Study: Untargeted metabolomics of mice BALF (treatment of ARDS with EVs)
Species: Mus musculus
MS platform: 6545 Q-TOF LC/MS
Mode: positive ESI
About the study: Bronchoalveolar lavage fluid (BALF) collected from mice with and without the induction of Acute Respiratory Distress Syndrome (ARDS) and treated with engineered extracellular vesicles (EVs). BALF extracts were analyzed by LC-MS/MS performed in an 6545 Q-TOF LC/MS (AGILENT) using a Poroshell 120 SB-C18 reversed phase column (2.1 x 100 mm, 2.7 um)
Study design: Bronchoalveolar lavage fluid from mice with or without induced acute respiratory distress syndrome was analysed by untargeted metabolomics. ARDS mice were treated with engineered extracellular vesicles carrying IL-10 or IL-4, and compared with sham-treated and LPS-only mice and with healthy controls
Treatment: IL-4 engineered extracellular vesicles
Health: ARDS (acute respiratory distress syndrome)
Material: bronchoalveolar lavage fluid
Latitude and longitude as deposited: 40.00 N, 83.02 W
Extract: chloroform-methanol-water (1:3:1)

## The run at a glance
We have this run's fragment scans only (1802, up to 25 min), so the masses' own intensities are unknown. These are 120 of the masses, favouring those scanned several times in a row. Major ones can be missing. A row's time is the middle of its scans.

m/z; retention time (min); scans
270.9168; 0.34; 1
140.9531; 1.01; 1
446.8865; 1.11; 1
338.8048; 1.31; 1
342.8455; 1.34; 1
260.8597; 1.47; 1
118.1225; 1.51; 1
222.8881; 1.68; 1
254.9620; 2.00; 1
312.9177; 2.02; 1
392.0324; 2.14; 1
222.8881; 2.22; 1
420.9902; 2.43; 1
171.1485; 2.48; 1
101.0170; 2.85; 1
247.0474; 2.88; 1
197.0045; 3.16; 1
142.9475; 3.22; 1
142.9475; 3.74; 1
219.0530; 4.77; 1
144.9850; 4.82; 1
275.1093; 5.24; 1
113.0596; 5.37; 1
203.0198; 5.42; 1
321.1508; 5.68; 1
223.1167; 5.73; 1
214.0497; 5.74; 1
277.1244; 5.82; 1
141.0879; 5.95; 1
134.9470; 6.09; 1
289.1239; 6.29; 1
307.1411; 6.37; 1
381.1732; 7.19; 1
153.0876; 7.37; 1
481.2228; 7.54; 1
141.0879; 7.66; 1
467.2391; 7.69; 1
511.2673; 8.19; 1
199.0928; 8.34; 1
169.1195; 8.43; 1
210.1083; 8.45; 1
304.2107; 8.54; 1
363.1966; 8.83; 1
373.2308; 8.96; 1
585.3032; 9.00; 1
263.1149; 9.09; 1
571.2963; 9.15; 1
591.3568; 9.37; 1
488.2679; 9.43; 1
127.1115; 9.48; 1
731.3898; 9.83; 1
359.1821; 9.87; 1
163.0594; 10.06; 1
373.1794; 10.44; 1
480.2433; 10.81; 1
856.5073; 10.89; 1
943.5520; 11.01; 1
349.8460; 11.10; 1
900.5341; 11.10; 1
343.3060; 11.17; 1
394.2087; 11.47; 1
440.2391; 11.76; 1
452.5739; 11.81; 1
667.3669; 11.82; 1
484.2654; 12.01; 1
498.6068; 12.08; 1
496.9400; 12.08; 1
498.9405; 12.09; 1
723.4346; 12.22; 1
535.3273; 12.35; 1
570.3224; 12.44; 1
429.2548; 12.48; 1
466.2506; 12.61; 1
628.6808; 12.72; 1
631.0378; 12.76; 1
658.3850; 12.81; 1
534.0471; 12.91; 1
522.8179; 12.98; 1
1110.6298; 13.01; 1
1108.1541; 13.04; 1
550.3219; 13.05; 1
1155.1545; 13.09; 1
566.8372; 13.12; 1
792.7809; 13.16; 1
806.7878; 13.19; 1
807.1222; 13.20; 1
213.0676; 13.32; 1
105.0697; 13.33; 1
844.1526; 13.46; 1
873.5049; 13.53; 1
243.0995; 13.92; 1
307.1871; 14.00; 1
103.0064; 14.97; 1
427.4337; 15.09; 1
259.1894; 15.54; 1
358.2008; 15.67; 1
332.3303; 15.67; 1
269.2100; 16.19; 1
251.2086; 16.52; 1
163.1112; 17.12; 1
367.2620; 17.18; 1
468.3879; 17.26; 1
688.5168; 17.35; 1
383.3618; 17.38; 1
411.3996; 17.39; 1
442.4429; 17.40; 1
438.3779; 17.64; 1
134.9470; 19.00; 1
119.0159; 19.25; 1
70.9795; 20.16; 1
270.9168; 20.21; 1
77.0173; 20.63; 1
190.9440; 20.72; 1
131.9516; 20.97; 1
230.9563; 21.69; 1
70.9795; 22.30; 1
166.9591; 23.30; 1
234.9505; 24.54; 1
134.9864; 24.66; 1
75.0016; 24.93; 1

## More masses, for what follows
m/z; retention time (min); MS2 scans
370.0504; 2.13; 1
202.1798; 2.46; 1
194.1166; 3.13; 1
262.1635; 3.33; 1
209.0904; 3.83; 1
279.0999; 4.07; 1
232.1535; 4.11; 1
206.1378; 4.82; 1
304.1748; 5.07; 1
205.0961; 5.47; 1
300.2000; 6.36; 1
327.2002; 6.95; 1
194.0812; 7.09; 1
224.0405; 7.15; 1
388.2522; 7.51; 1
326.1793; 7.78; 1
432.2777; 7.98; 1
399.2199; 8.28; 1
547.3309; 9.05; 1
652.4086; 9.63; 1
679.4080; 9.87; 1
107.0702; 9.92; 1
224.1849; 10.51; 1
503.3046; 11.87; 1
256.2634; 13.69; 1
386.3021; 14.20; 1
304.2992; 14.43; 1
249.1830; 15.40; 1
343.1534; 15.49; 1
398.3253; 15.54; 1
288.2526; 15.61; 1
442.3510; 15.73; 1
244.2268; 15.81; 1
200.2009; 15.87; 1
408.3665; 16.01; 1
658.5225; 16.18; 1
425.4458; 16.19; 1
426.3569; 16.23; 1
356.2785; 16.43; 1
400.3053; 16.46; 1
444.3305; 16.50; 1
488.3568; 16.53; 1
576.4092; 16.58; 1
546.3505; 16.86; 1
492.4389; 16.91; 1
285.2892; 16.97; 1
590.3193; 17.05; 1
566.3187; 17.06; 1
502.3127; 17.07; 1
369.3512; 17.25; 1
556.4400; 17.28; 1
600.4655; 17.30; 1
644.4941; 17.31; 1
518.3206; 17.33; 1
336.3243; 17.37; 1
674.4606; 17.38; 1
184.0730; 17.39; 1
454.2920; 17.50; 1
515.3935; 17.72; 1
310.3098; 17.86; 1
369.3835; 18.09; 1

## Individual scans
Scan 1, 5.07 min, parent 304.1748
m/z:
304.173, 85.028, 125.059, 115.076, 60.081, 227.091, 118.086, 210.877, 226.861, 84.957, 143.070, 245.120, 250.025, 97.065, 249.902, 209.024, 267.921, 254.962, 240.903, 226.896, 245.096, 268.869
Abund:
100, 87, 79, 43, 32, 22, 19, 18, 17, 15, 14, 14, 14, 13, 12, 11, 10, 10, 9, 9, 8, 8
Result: acylcarnitine; CAR 7:1;O2; C14H25NO6; [M+H]+. Only the carbons, unsaturation and extra oxygens of the chain are known.
Annotated peaks:
- 60.081 = C3H10N+
- 85.028 = C4H5O2+
- 97.065 = C6H9O+
- 118.086 = C5H12NO2+
- 125.059 = C7H9O2+
- 143.070 = C7H11O3+
- 227.091 = C11H15O5+
- 304.173 = precursor

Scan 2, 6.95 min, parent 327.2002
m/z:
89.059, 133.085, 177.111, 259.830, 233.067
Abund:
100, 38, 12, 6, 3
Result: Best structure, with high confidence: heptaethylene glycol, OCCOCCOCCOCCOCCOCCOCCO (C14H30O8, [M+H]+). Likely class: Organooxygen compounds.
Ranked candidates for C14H30O8 [M+H]+:
- heptaethylene glycol, OCCOCCOCCOCCOCCOCCOCCO 0.95
- something else 0.05
Annotated peaks:
- 89.059 = C4H9O2+ (*CCOCCO)
- 133.085 = C6H13O3+ (*CCOCCOCCO)
- 177.111 = C8H17O4+ (*CCOCCOCCOCCO)

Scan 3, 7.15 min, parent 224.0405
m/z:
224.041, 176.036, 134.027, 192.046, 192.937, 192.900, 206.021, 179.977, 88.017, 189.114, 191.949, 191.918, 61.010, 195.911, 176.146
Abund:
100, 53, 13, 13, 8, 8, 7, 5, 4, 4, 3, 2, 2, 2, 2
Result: Tentatively 2-acetamido-3-(methylsulfanylmethylsulfanyl)propanoic acid, CSCSCC(NC(C)=O)C(=O)O (C7H13NO3S2, [M+H]+). Likely class: Carboxylic acids and derivatives. This scan alone may not settle the call.
Ranked candidates for C7H13NO3S2 [M+H]+:
- 2-acetamido-3-(methylsulfanylmethylsulfanyl)propanoic acid, CSCSCC(NC(C)=O)C(=O)O 0.62
- something else 0.38
Annotated peaks:
- 61.010 = C2H5S+
- 134.027 = C4H8NO2S+ (C3H6OS lost)
- 176.036 = C6H10NO3S+ (CH4S lost)
- 179.977 = C4H6NO3S2+ (C3H8 lost)
- 224.041 = precursor

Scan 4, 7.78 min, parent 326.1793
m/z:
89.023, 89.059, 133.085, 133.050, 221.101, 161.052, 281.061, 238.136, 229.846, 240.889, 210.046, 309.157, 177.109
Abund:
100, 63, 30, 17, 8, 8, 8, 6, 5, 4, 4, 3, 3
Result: [M+NH4]+ of C13H24O8, probably 1,3,6,9,12,15,18-heptaoxacycloicosan-2-one, O=C1OCCOCCOCCOCCOCCOCCO1.
Ranked candidates for C13H24O8 [M+NH4]+:
- 1,3,6,9,12,15,18-heptaoxacycloicosan-2-one, O=C1OCCOCCOCCOCCOCCOCCO1 0.71
- something else 0.29
Annotated peaks:
- 89.023 = C3H5O3+
- 89.059 = C4H9O2+
- 133.050 = C5H9O4+
- 133.085 = C6H13O3+
- 221.101 = C9H17O6+

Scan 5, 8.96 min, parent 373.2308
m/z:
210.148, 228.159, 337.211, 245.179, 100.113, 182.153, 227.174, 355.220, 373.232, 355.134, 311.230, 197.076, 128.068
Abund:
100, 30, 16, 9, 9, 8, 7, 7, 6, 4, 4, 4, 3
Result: Tentatively O=C(O)CCCCC(=O)NCCCCCCNC(=O)CCCCC(=O)O (C18H32N2O6, [M+H]+).
Ranked candidates for C18H32N2O6 [M+H]+:
- O=C(O)CCCCC(=O)NCCCCCCNC(=O)CCCCC(=O)O 0.66
- CC1(C)OC(=O)N(CCCCCCN2C(=O)OC(C)(C)C2(C)O)C1(C)O 0.04
- something else 0.30
Annotated peaks:
- 182.153 = C11H20NO+
- 210.148 = C12H20NO2+
- 227.174 = C12H23N2O2+
- 228.159 = C12H22NO3+
- 311.230 = C17H31N2O3+ (CH2O3 lost)
- 337.211 = C18H29N2O4+ (2 H2O lost)
- 355.220 = C18H31N2O5+ (H2O lost)
- 373.232 = precursor

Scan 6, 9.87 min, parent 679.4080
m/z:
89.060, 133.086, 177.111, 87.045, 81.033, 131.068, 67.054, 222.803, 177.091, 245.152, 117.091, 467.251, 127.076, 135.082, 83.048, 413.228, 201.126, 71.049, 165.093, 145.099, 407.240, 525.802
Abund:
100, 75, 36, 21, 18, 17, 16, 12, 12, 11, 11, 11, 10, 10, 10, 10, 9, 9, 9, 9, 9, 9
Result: [M+H]+ of C30H62O16, probably HO-PEG15-OH, OCCOCCOCCOCCOCCOCCOCCOCCOCCOCCOCCOCCOCCOCCOCCO. Likely class: Organooxygen compounds.
Ranked candidates for C30H62O16 [M+H]+:
- HO-PEG15-OH, OCCOCCOCCOCCOCCOCCOCCOCCOCCOCCOCCOCCOCCOCCOCCO 0.86
- something else 0.14
Annotated peaks:
- 67.054 = C5H7+
- 71.049 = C4H7O+
- 81.033 = C5H5O+
- 83.048 = C5H7O+
- 89.060 = C4H9O2+ (*CCOCCO)
- 117.091 = C6H13O2+
- 133.086 = C6H13O3+ (*CCOCCOCCO)
- 177.091 = C11H13O2+
- 177.111 = C8H17O4+ (*CCOCCOCCOCCO)
- 201.126 = C14H17O+
- 245.152 = C16H21O2+

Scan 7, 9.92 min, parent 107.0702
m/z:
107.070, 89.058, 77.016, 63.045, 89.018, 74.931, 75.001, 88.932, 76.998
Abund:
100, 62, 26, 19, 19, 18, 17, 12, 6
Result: [M+H]+ of C4H10O3, probably Diethylene glycol, OCCOCCO.

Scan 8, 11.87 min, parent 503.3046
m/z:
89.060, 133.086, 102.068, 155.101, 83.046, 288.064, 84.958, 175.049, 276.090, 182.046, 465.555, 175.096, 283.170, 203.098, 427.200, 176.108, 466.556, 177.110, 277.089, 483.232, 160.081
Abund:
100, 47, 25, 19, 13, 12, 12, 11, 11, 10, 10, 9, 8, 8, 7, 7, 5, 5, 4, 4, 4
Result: [M+H]+ of C22H46O12, probably undecaethylene glycol, OCCOCCOCCOCCOCCOCCOCCOCCOCCOCCOCCO. Likely class: Organooxygen compounds.
Ranked candidates for C22H46O12 [M+H]+:
- undecaethylene glycol, OCCOCCOCCOCCOCCOCCOCCOCCOCCOCCOCCO 0.83
- something else 0.17
Annotated peaks:
- 89.060 = C4H9O2+ (*CCOCCO)
- 133.086 = C6H13O3+ (*CCOCCOCCO)
- 175.096 = C8H15O4+

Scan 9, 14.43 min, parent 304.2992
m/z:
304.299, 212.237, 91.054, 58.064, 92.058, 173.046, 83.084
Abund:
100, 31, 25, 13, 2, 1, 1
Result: [M]+ of C21H38N: Benzododecinium, CCCCCCCCCCCC[N+](C)(C)Cc1ccccc1, or an isomer much like it. Likely class: Benzene and substituted derivatives.
Annotated peaks:
- 58.064 = C3H8N+
- 91.054 = C7H7+
- 212.237 = C14H30N+ (C7H8 lost)
- 304.299 = precursor

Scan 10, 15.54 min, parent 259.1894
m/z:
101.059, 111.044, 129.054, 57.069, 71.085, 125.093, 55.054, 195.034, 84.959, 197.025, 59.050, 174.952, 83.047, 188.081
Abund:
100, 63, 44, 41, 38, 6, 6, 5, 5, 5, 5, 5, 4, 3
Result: Likely Mono(2-ethylhexyl) adipate, CCCCC(CC)COC(=O)CCCCC(=O)O or a close isomer (C14H26O4, [M+H]+). Likely class: Fatty Acyls.
Ranked candidates for C14H26O4 [M+H]+:
- Mono(2-ethylhexyl) adipate, CCCCC(CC)COC(=O)CCCCC(=O)O 0.39
- Diisobutyl adipate, CC(C)COC(=O)CCCCC(=O)OCC(C)C 0.04
- something else 0.57
Annotated peaks:
- 55.054 = C4H7+
- 57.069 = C4H9+
- 59.050 = C3H7O+
- 71.085 = C5H11+
- 101.059 = C5H9O2+
- 111.044 = C6H7O2+
- 129.054 = C6H9O3+

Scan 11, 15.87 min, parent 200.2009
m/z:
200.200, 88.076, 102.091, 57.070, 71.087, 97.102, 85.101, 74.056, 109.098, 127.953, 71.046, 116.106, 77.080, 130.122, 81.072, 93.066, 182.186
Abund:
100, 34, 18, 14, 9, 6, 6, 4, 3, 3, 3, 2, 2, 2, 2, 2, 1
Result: Likely Dodecanamide, CCCCCCCCCCCC(N)=O or a close isomer (C12H25NO, [M+H]+). Likely class: Fatty Acyls.
Annotated peaks:
- 57.070 = C4H9+
- 85.101 = C6H13+
- 88.076 = C4H10NO+
- 97.102 = C7H13+
- 102.091 = C5H12NO+ (C7H14 lost)
- 116.106 = C6H14NO+ (C6H12 lost)
- 130.122 = C7H16NO+ (C5H10 lost)
- 200.200 = precursor

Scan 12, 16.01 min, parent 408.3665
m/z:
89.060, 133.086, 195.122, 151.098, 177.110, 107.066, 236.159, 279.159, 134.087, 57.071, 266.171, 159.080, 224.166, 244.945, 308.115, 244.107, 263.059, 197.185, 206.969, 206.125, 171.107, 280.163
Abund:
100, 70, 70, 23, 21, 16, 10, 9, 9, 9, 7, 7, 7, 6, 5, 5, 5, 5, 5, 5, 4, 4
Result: [M+NH4]+ of C22H46O5; a weak lead is 2-[2-[2-(2-tetradecoxyethoxy)ethoxy]ethoxy]ethanol, CCCCCCCCCCCCCCOCCOCCOCCOCCO or something close to it. Likely class: Organooxygen compounds.
Annotated peaks:
- 195.122 = C8H19O5+

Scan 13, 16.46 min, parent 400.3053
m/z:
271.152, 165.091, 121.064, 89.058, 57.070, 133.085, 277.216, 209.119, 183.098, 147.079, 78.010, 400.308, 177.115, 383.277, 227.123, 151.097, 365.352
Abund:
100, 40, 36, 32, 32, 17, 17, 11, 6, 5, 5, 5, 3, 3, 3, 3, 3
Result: [M+NH4]+ of C22H38O5, probably Triton X-45(n=4), CC(C)(C)CC(C)(C)c1ccc(OCCOCCOCCOCCO)cc1. Likely class: Benzene and substituted derivatives.
Ranked candidates for C22H38O5 [M+NH4]+:
- Triton X-45(n=4), CC(C)(C)CC(C)(C)c1ccc(OCCOCCOCCOCCO)cc1 0.79
- something else 0.21
Annotated peaks:
- 57.070 = C4H9+ (*C(C)(C)C)
- 121.064 = C8H9O+
- 165.091 = C10H13O2+
- 271.152 = C14H23O5+ (*c1ccc(OCCOCCOCCOCCO)cc1)
- 400.308 = precursor

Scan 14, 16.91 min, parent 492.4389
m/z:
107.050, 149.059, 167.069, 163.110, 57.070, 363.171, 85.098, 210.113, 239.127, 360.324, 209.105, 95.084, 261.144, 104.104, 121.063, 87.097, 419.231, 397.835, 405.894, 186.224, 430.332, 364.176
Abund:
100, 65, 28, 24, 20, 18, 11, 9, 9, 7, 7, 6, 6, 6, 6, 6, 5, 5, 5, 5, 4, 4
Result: [M+NH4]+ of C31H54O3; a weak lead is octadecyl 3-(3-tert-butyl-4-hydroxyphenyl)propanoate, CCCCCCCCCCCCCCCCCCOC(=O)CCc1ccc(O)c(C(C)(C)C)c1 or something close to it. Likely class: Fatty Acyls.
Annotated peaks:
- 57.070 = C4H9+
- 107.050 = C7H7O+
- 149.059 = C9H9O2+
- 163.110 = C11H15O+
- 167.069 = C9H11O3+
- 210.113 = C11H16NO3+
- 360.324 = C24H42NO+

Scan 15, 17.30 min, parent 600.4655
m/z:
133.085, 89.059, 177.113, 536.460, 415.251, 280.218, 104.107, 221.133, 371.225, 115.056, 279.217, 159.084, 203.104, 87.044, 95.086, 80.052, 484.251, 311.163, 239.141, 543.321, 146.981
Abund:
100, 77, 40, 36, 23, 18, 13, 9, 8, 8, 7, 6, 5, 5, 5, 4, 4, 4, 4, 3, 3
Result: [M+NH4]+ of C30H62O10; a weak lead is Polidocanol, CCCCCCCCCCCCOCCOCCOCCOCCOCCOCCOCCOCCOCCO or something close to it. Likely class: Organooxygen compounds.
Annotated peaks:
- 87.044 = C4H7O2+
- 89.059 = C4H9O2+
- 95.086 = C7H11+
- 133.085 = C6H13O3+
- 221.133 = C17H17+
- 280.218 = C21H28+•
- 371.225 = C16H35O9+
- 415.251 = C18H39O10+

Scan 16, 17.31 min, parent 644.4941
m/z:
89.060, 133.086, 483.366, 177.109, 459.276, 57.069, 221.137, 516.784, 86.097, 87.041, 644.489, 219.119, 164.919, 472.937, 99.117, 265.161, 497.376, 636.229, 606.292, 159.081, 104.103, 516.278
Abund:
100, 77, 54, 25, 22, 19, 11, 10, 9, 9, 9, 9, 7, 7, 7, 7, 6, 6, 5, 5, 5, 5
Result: [M+NH4]+ of C32H66O11; a weak lead is CCCCCCCCCCCCOCCOCCOCCOCCOCCOCCOCCOCCOCCOCCO or something close to it.

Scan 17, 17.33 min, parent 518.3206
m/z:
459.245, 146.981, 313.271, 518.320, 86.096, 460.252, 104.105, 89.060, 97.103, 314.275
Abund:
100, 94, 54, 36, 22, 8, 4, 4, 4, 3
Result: Tentatively the lipid LPC 16:0 (C24H50NO7P, [M+Na]+).
Annotated peaks:
- 86.096 = C5H12N+
- 146.981 = C2H5NaO4P+
- 313.271 = C19H37O3+
- 459.245 = C21H41NaO7P+ (C3H9N lost)
- 518.320 = precursor

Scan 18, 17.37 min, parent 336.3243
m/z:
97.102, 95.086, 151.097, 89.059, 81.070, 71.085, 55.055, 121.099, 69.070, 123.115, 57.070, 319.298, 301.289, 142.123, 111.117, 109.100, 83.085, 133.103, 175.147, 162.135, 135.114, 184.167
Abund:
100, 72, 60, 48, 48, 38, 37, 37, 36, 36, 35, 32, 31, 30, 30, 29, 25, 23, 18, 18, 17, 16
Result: Tentatively the lipid FA 22:2 amide (C22H41NO, [M+H]+).
Annotated peaks:
- 55.055 = C4H7+
- 57.070 = C4H9+
- 69.070 = C5H9+
- 71.085 = C5H11+
- 81.070 = C6H9+
- 83.085 = C6H11+
- 95.086 = C7H11+
- 97.102 = C7H13+
- 109.100 = C8H13+
- 111.117 = C8H15+
- 142.123 = C8H16NO+
- 175.147 = C13H19+
- 301.289 = C22H37+ (H2O + NH3 lost)
- 319.298 = C22H39O+ (NH3 lost)

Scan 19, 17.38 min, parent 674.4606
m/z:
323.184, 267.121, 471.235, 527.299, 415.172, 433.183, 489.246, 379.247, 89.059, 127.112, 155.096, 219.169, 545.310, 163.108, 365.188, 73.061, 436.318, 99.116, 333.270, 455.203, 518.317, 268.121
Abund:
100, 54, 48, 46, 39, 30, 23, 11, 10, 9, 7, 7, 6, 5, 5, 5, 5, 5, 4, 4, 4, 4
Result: [M+NH4]+ of C39H60O8, probably CC(C)(C)c1cc(CCC(=O)OCC(CO)(CO)COC(=O)CCc2cc(C(C)(C)C)c(O)c(C(C)(C)C)c2)cc(C(C)(C)C)c1O. Likely class: Benzene and substituted derivatives.
Ranked candidates for C39H60O8 [M+NH4]+:
- CC(C)(C)c1cc(CCC(=O)OCC(CO)(CO)COC(=O)CCc2cc(C(C)(C)C)c(O)c(C(C)(C)C)c2)cc(C(C)(C)C)c1O 0.74
- something else 0.26
Annotated peaks:
- 99.116 = C7H15+
- 267.121 = C14H19O5+
- 323.184 = C18H27O5+
- 365.188 = C27H25O+
- 379.247 = C22H35O5+
- 433.183 = C23H29O8+
- 436.318 = C29H42NO2+
- 489.246 = C27H37O8+
- 545.310 = C31H45O8+

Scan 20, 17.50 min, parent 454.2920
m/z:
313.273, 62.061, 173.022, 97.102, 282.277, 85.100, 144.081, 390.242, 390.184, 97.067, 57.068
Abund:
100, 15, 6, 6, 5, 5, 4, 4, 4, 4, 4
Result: Fragments are those of a lysophosphatidylethanolamine. Mass fits LPE 16:0, C21H44NO7P, as [M+H]+.
Annotated peaks:
- 97.102 = C7H13+
- 282.277 = C18H36NO+
- 313.273 = C19H37O3+

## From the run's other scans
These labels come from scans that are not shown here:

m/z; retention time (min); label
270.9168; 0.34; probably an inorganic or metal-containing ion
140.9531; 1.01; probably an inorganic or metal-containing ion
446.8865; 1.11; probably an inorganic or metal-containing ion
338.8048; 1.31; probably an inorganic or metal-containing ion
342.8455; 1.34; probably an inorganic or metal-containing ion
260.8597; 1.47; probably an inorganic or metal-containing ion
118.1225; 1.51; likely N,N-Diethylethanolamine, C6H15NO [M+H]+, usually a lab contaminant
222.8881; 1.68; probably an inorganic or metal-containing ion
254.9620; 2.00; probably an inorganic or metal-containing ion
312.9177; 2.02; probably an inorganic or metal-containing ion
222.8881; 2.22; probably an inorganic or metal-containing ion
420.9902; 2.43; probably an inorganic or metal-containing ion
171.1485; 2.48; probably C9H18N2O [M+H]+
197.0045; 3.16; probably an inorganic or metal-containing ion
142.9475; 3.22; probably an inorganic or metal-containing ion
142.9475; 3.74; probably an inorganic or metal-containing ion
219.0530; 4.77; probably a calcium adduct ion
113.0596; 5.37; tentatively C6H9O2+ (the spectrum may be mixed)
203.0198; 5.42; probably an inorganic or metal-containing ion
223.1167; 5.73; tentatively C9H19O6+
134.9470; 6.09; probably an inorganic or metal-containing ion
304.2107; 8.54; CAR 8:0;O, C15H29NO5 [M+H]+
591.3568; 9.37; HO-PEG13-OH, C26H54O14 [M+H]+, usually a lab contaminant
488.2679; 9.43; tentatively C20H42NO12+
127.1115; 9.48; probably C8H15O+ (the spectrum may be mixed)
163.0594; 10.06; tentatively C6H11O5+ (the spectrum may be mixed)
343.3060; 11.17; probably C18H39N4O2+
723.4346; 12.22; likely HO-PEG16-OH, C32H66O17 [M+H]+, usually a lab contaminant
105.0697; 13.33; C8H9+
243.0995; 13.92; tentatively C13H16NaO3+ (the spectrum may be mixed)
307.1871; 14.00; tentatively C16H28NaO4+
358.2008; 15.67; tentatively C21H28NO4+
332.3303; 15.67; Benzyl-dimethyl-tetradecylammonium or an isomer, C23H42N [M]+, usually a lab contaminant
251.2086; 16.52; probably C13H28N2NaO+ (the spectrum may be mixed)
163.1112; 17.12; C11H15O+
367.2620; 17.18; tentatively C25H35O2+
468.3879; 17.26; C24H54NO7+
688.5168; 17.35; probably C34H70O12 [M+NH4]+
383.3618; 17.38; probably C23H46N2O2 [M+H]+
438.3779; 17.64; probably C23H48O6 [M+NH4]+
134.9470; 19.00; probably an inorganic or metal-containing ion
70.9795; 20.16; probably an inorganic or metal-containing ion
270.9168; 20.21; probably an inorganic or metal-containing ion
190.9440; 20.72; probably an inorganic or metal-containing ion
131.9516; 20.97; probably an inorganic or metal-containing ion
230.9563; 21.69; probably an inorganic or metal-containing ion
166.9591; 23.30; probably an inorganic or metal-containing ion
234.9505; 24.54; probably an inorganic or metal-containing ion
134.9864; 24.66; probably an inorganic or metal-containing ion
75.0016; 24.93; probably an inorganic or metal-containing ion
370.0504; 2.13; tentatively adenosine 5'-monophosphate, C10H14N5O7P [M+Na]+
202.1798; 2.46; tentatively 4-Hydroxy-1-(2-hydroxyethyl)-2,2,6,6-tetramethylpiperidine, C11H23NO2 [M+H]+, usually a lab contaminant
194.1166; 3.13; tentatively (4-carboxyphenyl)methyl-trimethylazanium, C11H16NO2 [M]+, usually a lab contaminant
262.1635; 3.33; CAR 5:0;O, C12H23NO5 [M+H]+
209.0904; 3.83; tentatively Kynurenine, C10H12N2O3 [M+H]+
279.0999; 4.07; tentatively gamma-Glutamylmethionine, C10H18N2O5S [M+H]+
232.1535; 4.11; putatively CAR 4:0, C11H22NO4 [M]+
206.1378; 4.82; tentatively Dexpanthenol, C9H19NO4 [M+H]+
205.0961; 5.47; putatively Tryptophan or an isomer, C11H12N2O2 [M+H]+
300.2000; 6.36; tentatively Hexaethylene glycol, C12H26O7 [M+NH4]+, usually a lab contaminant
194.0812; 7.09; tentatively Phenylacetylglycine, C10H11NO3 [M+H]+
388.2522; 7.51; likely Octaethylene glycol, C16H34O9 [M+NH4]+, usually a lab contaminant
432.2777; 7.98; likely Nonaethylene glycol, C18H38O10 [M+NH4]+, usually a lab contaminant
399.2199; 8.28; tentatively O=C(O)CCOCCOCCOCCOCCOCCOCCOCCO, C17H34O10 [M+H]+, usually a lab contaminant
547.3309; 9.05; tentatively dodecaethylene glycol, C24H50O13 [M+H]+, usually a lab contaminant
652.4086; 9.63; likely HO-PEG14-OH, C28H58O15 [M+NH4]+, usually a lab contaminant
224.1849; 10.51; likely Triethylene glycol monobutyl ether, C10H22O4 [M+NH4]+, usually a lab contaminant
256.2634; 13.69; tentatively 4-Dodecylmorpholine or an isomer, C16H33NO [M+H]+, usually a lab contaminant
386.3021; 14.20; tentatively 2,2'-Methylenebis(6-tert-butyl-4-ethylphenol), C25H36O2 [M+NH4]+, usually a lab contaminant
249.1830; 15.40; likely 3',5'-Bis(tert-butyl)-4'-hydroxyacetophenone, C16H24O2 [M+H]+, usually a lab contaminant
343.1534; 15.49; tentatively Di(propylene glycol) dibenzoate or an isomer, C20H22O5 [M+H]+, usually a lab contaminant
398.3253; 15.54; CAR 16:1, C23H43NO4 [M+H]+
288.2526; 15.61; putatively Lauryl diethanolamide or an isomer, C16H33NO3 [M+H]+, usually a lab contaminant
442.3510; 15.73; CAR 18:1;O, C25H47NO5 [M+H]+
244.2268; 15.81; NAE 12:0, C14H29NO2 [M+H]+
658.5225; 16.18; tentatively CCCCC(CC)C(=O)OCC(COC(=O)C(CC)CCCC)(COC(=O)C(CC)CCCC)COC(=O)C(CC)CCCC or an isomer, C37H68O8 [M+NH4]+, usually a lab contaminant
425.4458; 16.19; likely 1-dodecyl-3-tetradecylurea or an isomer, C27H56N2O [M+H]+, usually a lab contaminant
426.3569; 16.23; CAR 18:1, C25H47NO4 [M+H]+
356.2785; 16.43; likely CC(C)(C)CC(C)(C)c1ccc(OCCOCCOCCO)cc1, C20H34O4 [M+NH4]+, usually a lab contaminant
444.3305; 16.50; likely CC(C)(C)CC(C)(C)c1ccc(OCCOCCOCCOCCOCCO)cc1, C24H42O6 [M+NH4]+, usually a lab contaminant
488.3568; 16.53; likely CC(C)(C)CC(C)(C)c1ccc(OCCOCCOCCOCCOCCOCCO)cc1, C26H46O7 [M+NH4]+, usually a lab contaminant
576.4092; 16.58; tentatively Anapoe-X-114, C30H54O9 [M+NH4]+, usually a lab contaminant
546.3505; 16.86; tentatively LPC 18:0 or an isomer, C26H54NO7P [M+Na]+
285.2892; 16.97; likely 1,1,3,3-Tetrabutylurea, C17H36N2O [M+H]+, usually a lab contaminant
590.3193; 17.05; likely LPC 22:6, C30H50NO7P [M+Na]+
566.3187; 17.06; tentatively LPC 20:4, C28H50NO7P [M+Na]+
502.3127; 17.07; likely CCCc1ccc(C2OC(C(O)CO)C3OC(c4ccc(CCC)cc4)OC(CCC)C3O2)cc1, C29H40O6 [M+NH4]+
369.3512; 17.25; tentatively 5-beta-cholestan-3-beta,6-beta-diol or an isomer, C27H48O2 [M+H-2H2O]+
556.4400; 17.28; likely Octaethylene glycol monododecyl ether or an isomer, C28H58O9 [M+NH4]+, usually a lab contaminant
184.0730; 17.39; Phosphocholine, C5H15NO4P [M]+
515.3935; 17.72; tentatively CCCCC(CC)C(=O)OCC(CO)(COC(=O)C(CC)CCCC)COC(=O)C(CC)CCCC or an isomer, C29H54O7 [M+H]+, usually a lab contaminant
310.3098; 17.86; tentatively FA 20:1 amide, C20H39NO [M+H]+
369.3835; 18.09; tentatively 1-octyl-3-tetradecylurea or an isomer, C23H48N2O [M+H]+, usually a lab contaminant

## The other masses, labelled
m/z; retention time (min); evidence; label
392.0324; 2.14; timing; probably [M+2Na-H]+ of the molecule that gives 370.0504 (tentatively adenosine 5'-monophosphate)
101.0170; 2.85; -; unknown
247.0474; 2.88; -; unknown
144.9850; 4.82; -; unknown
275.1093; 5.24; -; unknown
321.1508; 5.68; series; likely a PEG-type polymer or detergent, in a series with steps of C2H4O
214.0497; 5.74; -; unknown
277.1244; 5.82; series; likely a PEG-type polymer or detergent, in a series with steps of C2H4O
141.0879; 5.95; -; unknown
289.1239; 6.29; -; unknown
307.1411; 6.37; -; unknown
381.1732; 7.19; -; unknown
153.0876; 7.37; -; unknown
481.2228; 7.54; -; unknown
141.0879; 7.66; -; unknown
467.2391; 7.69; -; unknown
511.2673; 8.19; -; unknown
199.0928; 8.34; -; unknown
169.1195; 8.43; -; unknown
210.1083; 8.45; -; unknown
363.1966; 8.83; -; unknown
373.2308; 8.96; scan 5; tentatively O=C(O)CCCCC(=O)NCCCCCCNC(=O)CCCCC(=O)O, C18H32N2O6 [M+H]+, usually a lab contaminant
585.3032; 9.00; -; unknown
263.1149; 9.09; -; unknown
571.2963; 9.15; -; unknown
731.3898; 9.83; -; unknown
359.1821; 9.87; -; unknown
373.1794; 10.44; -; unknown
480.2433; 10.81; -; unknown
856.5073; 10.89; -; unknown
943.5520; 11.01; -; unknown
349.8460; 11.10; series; likely a PEG-type polymer or detergent, in a series with steps of C2H4O
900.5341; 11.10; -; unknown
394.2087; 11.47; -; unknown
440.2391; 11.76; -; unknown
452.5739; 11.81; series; likely a PEG-type polymer or detergent, in a series with steps of C2H4O
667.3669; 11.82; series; likely a PEG-type polymer or detergent, in a series with steps of C2H4O
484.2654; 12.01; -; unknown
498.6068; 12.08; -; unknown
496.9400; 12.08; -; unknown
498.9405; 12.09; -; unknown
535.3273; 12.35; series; likely a PEG-type polymer or detergent, in a series with steps of C2H4O
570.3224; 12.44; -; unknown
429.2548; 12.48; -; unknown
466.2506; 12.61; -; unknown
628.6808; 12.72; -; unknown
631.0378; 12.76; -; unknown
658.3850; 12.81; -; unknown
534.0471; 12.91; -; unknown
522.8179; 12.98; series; likely a PEG-type polymer or detergent, in a series with steps of C2H4O
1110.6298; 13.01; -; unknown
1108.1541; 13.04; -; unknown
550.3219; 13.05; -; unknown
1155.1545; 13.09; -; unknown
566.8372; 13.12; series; likely a PEG-type polymer or detergent, in a series with steps of C2H4O
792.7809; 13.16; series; likely a PEG-type polymer or detergent, in a series with steps of C2H4O
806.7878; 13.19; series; likely a PEG-type polymer or detergent, in a series with steps of C2H4O
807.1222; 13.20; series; likely a PEG-type polymer or detergent, in a series with steps of C2H4O
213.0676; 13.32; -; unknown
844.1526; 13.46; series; likely a PEG-type polymer or detergent, in a series with steps of C2H4O
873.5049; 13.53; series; likely a PEG-type polymer or detergent, in a series with steps of C2H4O
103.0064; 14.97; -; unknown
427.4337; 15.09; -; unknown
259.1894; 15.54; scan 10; likely Mono(2-ethylhexyl) adipate or an isomer, C14H26O4 [M+H]+, usually a lab contaminant
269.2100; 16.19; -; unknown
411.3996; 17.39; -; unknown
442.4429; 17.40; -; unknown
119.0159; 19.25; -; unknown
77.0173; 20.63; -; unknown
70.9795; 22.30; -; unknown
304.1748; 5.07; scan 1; CAR 7:1;O2, C14H25NO6 [M+H]+
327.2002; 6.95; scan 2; heptaethylene glycol, C14H30O8 [M+H]+, usually a lab contaminant
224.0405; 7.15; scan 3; tentatively 2-acetamido-3-(methylsulfanylmethylsulfanyl)propanoic acid, C7H13NO3S2 [M+H]+
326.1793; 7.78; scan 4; likely 1,3,6,9,12,15,18-heptaoxacycloicosan-2-one, C13H24O8 [M+NH4]+, usually a lab contaminant
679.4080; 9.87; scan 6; likely HO-PEG15-OH, C30H62O16 [M+H]+, usually a lab contaminant
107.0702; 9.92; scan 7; likely Diethylene glycol, C4H10O3 [M+H]+, usually a lab contaminant
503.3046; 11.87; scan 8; likely undecaethylene glycol, C22H46O12 [M+H]+, usually a lab contaminant
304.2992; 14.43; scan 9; Benzododecinium or an isomer, C21H38N [M]+, usually a lab contaminant
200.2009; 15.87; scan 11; likely Dodecanamide or an isomer, C12H25NO [M+H]+, usually a lab contaminant
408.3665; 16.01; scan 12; tentatively 2-[2-[2-(2-tetradecoxyethoxy)ethoxy]ethoxy]ethanol or an isomer, C22H46O5 [M+NH4]+, usually a lab contaminant
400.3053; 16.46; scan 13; likely Triton X-45(n=4), C22H38O5 [M+NH4]+, usually a lab contaminant
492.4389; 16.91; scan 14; tentatively octadecyl 3-(3-tert-butyl-4-hydroxyphenyl)propanoate or an isomer, C31H54O3 [M+NH4]+, usually a lab contaminant
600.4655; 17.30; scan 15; tentatively Polidocanol or an isomer, C30H62O10 [M+NH4]+, usually a lab contaminant
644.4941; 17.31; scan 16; tentatively CCCCCCCCCCCCOCCOCCOCCOCCOCCOCCOCCOCCOCCOCCO or an isomer, C32H66O11 [M+NH4]+, usually a lab contaminant
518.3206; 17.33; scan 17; tentatively LPC 16:0, C24H50NO7P [M+Na]+
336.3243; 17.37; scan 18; tentatively FA 22:2 amide, C22H41NO [M+H]+, usually a lab contaminant
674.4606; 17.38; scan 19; likely CC(C)(C)c1cc(CCC(=O)OCC(CO)(CO)COC(=O)CCc2cc(C(C)(C)C)c(O)c(C(C)(C)C)c2)cc(C(C)(C)C)c1O, C39H60O8 [M+NH4]+, usually a lab contaminant
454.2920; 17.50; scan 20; LPE 16:0, C21H44NO7P [M+H]+

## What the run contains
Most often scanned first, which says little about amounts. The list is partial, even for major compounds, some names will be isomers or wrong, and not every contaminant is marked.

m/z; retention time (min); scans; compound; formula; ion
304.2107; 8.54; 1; CAR 8:0;O; C15H29NO5; [M+H]+
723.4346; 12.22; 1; likely HO-PEG16-OH, usually a lab contaminant; C32H66O17; [M+H]+
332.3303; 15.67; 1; Benzyl-dimethyl-tetradecylammonium or an isomer, usually a lab contaminant; C23H42N; [M]+
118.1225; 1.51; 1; likely N,N-Diethylethanolamine, usually a lab contaminant; C6H15NO; [M+H]+
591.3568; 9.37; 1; HO-PEG13-OH, usually a lab contaminant; C26H54O14; [M+H]+
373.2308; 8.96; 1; tentatively O=C(O)CCCCC(=O)NCCCCCCNC(=O)CCCCC(=O)O, usually a lab contaminant; C18H32N2O6; [M+H]+
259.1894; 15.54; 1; likely Mono(2-ethylhexyl) adipate or an isomer, usually a lab contaminant; C14H26O4; [M+H]+
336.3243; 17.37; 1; tentatively FA 22:2 amide, usually a lab contaminant; C22H41NO; [M+H]+
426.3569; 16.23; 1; CAR 18:1; C25H47NO4; [M+H]+
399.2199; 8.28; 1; tentatively O=C(O)CCOCCOCCOCCOCCOCCOCCOCCO, usually a lab contaminant; C17H34O10; [M+H]+
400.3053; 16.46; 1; likely Triton X-45(n=4), usually a lab contaminant; C22H38O5; [M+NH4]+
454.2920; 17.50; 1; LPE 16:0; C21H44NO7P; [M+H]+
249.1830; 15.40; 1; likely 3',5'-Bis(tert-butyl)-4'-hydroxyacetophenone, usually a lab contaminant; C16H24O2; [M+H]+
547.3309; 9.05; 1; tentatively dodecaethylene glycol, usually a lab contaminant; C24H50O13; [M+H]+
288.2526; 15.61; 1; putatively Lauryl diethanolamide or an isomer, usually a lab contaminant; C16H33NO3; [M+H]+
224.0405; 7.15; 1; tentatively 2-acetamido-3-(methylsulfanylmethylsulfanyl)propanoic acid; C7H13NO3S2; [M+H]+
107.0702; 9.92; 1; likely Diethylene glycol, usually a lab contaminant; C4H10O3; [M+H]+
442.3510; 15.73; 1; CAR 18:1;O; C25H47NO5; [M+H]+
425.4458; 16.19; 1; likely 1-dodecyl-3-tetradecylurea or an isomer, usually a lab contaminant; C27H56N2O; [M+H]+
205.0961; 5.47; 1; putatively Tryptophan or an isomer; C11H12N2O2; [M+H]+
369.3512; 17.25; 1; tentatively 5-beta-cholestan-3-beta,6-beta-diol or an isomer; C27H48O2; [M+H-2H2O]+
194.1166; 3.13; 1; tentatively (4-carboxyphenyl)methyl-trimethylazanium, usually a lab contaminant; C11H16NO2; [M]+
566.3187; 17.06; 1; tentatively LPC 20:4; C28H50NO7P; [M+Na]+
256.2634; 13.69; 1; tentatively 4-Dodecylmorpholine or an isomer, usually a lab contaminant; C16H33NO; [M+H]+
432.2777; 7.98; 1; likely Nonaethylene glycol, usually a lab contaminant; C18H38O10; [M+NH4]+
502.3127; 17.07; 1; likely CCCc1ccc(C2OC(C(O)CO)C3OC(c4ccc(CCC)cc4)OC(CCC)C3O2)cc1; C29H40O6; [M+NH4]+
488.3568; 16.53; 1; likely CC(C)(C)CC(C)(C)c1ccc(OCCOCCOCCOCCOCCOCCO)cc1, usually a lab contaminant; C26H46O7; [M+NH4]+
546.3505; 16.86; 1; tentatively LPC 18:0 or an isomer; C26H54NO7P; [M+Na]+
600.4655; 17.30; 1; tentatively Polidocanol or an isomer, usually a lab contaminant; C30H62O10; [M+NH4]+
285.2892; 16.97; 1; likely 1,1,3,3-Tetrabutylurea, usually a lab contaminant; C17H36N2O; [M+H]+
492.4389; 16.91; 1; tentatively octadecyl 3-(3-tert-butyl-4-hydroxyphenyl)propanoate or an isomer, usually a lab contaminant; C31H54O3; [M+NH4]+
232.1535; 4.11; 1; putatively CAR 4:0; C11H22NO4; [M]+
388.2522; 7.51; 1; likely Octaethylene glycol, usually a lab contaminant; C16H34O9; [M+NH4]+
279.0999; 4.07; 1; tentatively gamma-Glutamylmethionine; C10H18N2O5S; [M+H]+
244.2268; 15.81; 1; NAE 12:0; C14H29NO2; [M+H]+
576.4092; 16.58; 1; tentatively Anapoe-X-114, usually a lab contaminant; C30H54O9; [M+NH4]+
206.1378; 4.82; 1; tentatively Dexpanthenol; C9H19NO4; [M+H]+
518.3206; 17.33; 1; tentatively LPC 16:0; C24H50NO7P; [M+Na]+
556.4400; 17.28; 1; likely Octaethylene glycol monododecyl ether or an isomer, usually a lab contaminant; C28H58O9; [M+NH4]+
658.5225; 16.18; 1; tentatively CCCCC(CC)C(=O)OCC(COC(=O)C(CC)CCCC)(COC(=O)C(CC)CCCC)COC(=O)C(CC)CCCC or an isomer, usually a lab contaminant; C37H68O8; [M+NH4]+
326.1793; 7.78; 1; likely 1,3,6,9,12,15,18-heptaoxacycloicosan-2-one, usually a lab contaminant; C13H24O8; [M+NH4]+
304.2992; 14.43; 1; Benzododecinium or an isomer, usually a lab contaminant; C21H38N; [M]+
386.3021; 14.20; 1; tentatively 2,2'-Methylenebis(6-tert-butyl-4-ethylphenol), usually a lab contaminant; C25H36O2; [M+NH4]+
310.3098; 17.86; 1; tentatively FA 20:1 amide; C20H39NO; [M+H]+
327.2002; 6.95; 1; heptaethylene glycol, usually a lab contaminant; C14H30O8; [M+H]+
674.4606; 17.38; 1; likely CC(C)(C)c1cc(CCC(=O)OCC(CO)(CO)COC(=O)CCc2cc(C(C)(C)C)c(O)c(C(C)(C)C)c2)cc(C(C)(C)C)c1O, usually a lab contaminant; C39H60O8; [M+NH4]+
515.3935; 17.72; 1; tentatively CCCCC(CC)C(=O)OCC(CO)(COC(=O)C(CC)CCCC)COC(=O)C(CC)CCCC or an isomer, usually a lab contaminant; C29H54O7; [M+H]+
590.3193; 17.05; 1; likely LPC 22:6; C30H50NO7P; [M+Na]+
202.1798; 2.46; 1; tentatively 4-Hydroxy-1-(2-hydroxyethyl)-2,2,6,6-tetramethylpiperidine, usually a lab contaminant; C11H23NO2; [M+H]+
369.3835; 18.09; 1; tentatively 1-octyl-3-tetradecylurea or an isomer, usually a lab contaminant; C23H48N2O; [M+H]+
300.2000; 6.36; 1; tentatively Hexaethylene glycol, usually a lab contaminant; C12H26O7; [M+NH4]+
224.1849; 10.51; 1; likely Triethylene glycol monobutyl ether, usually a lab contaminant; C10H22O4; [M+NH4]+
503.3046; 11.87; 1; likely undecaethylene glycol, usually a lab contaminant; C22H46O12; [M+H]+
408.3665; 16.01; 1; tentatively 2-[2-[2-(2-tetradecoxyethoxy)ethoxy]ethoxy]ethanol or an isomer, usually a lab contaminant; C22H46O5; [M+NH4]+
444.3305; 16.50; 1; likely CC(C)(C)CC(C)(C)c1ccc(OCCOCCOCCOCCOCCO)cc1, usually a lab contaminant; C24H42O6; [M+NH4]+
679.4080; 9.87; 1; likely HO-PEG15-OH, usually a lab contaminant; C30H62O16; [M+H]+
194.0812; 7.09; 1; tentatively Phenylacetylglycine; C10H11NO3; [M+H]+
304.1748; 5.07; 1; CAR 7:1;O2; C14H25NO6; [M+H]+
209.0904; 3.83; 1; tentatively Kynurenine; C10H12N2O3; [M+H]+
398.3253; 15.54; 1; CAR 16:1; C23H43NO4; [M+H]+
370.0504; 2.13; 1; tentatively adenosine 5'-monophosphate; C10H14N5O7P; [M+Na]+
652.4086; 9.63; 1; likely HO-PEG14-OH, usually a lab contaminant; C28H58O15; [M+NH4]+
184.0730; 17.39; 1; Phosphocholine; C5H15NO4P; [M]+
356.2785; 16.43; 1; likely CC(C)(C)CC(C)(C)c1ccc(OCCOCCOCCO)cc1, usually a lab contaminant; C20H34O4; [M+NH4]+
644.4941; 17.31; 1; tentatively CCCCCCCCCCCCOCCOCCOCCOCCOCCOCCOCCOCCOCCOCCO or an isomer, usually a lab contaminant; C32H66O11; [M+NH4]+
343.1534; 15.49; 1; tentatively Di(propylene glycol) dibenzoate or an isomer, usually a lab contaminant; C20H22O5; [M+H]+
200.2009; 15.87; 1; likely Dodecanamide or an isomer, usually a lab contaminant; C12H25NO; [M+H]+
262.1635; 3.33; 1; CAR 5:0;O; C12H23NO5; [M+H]+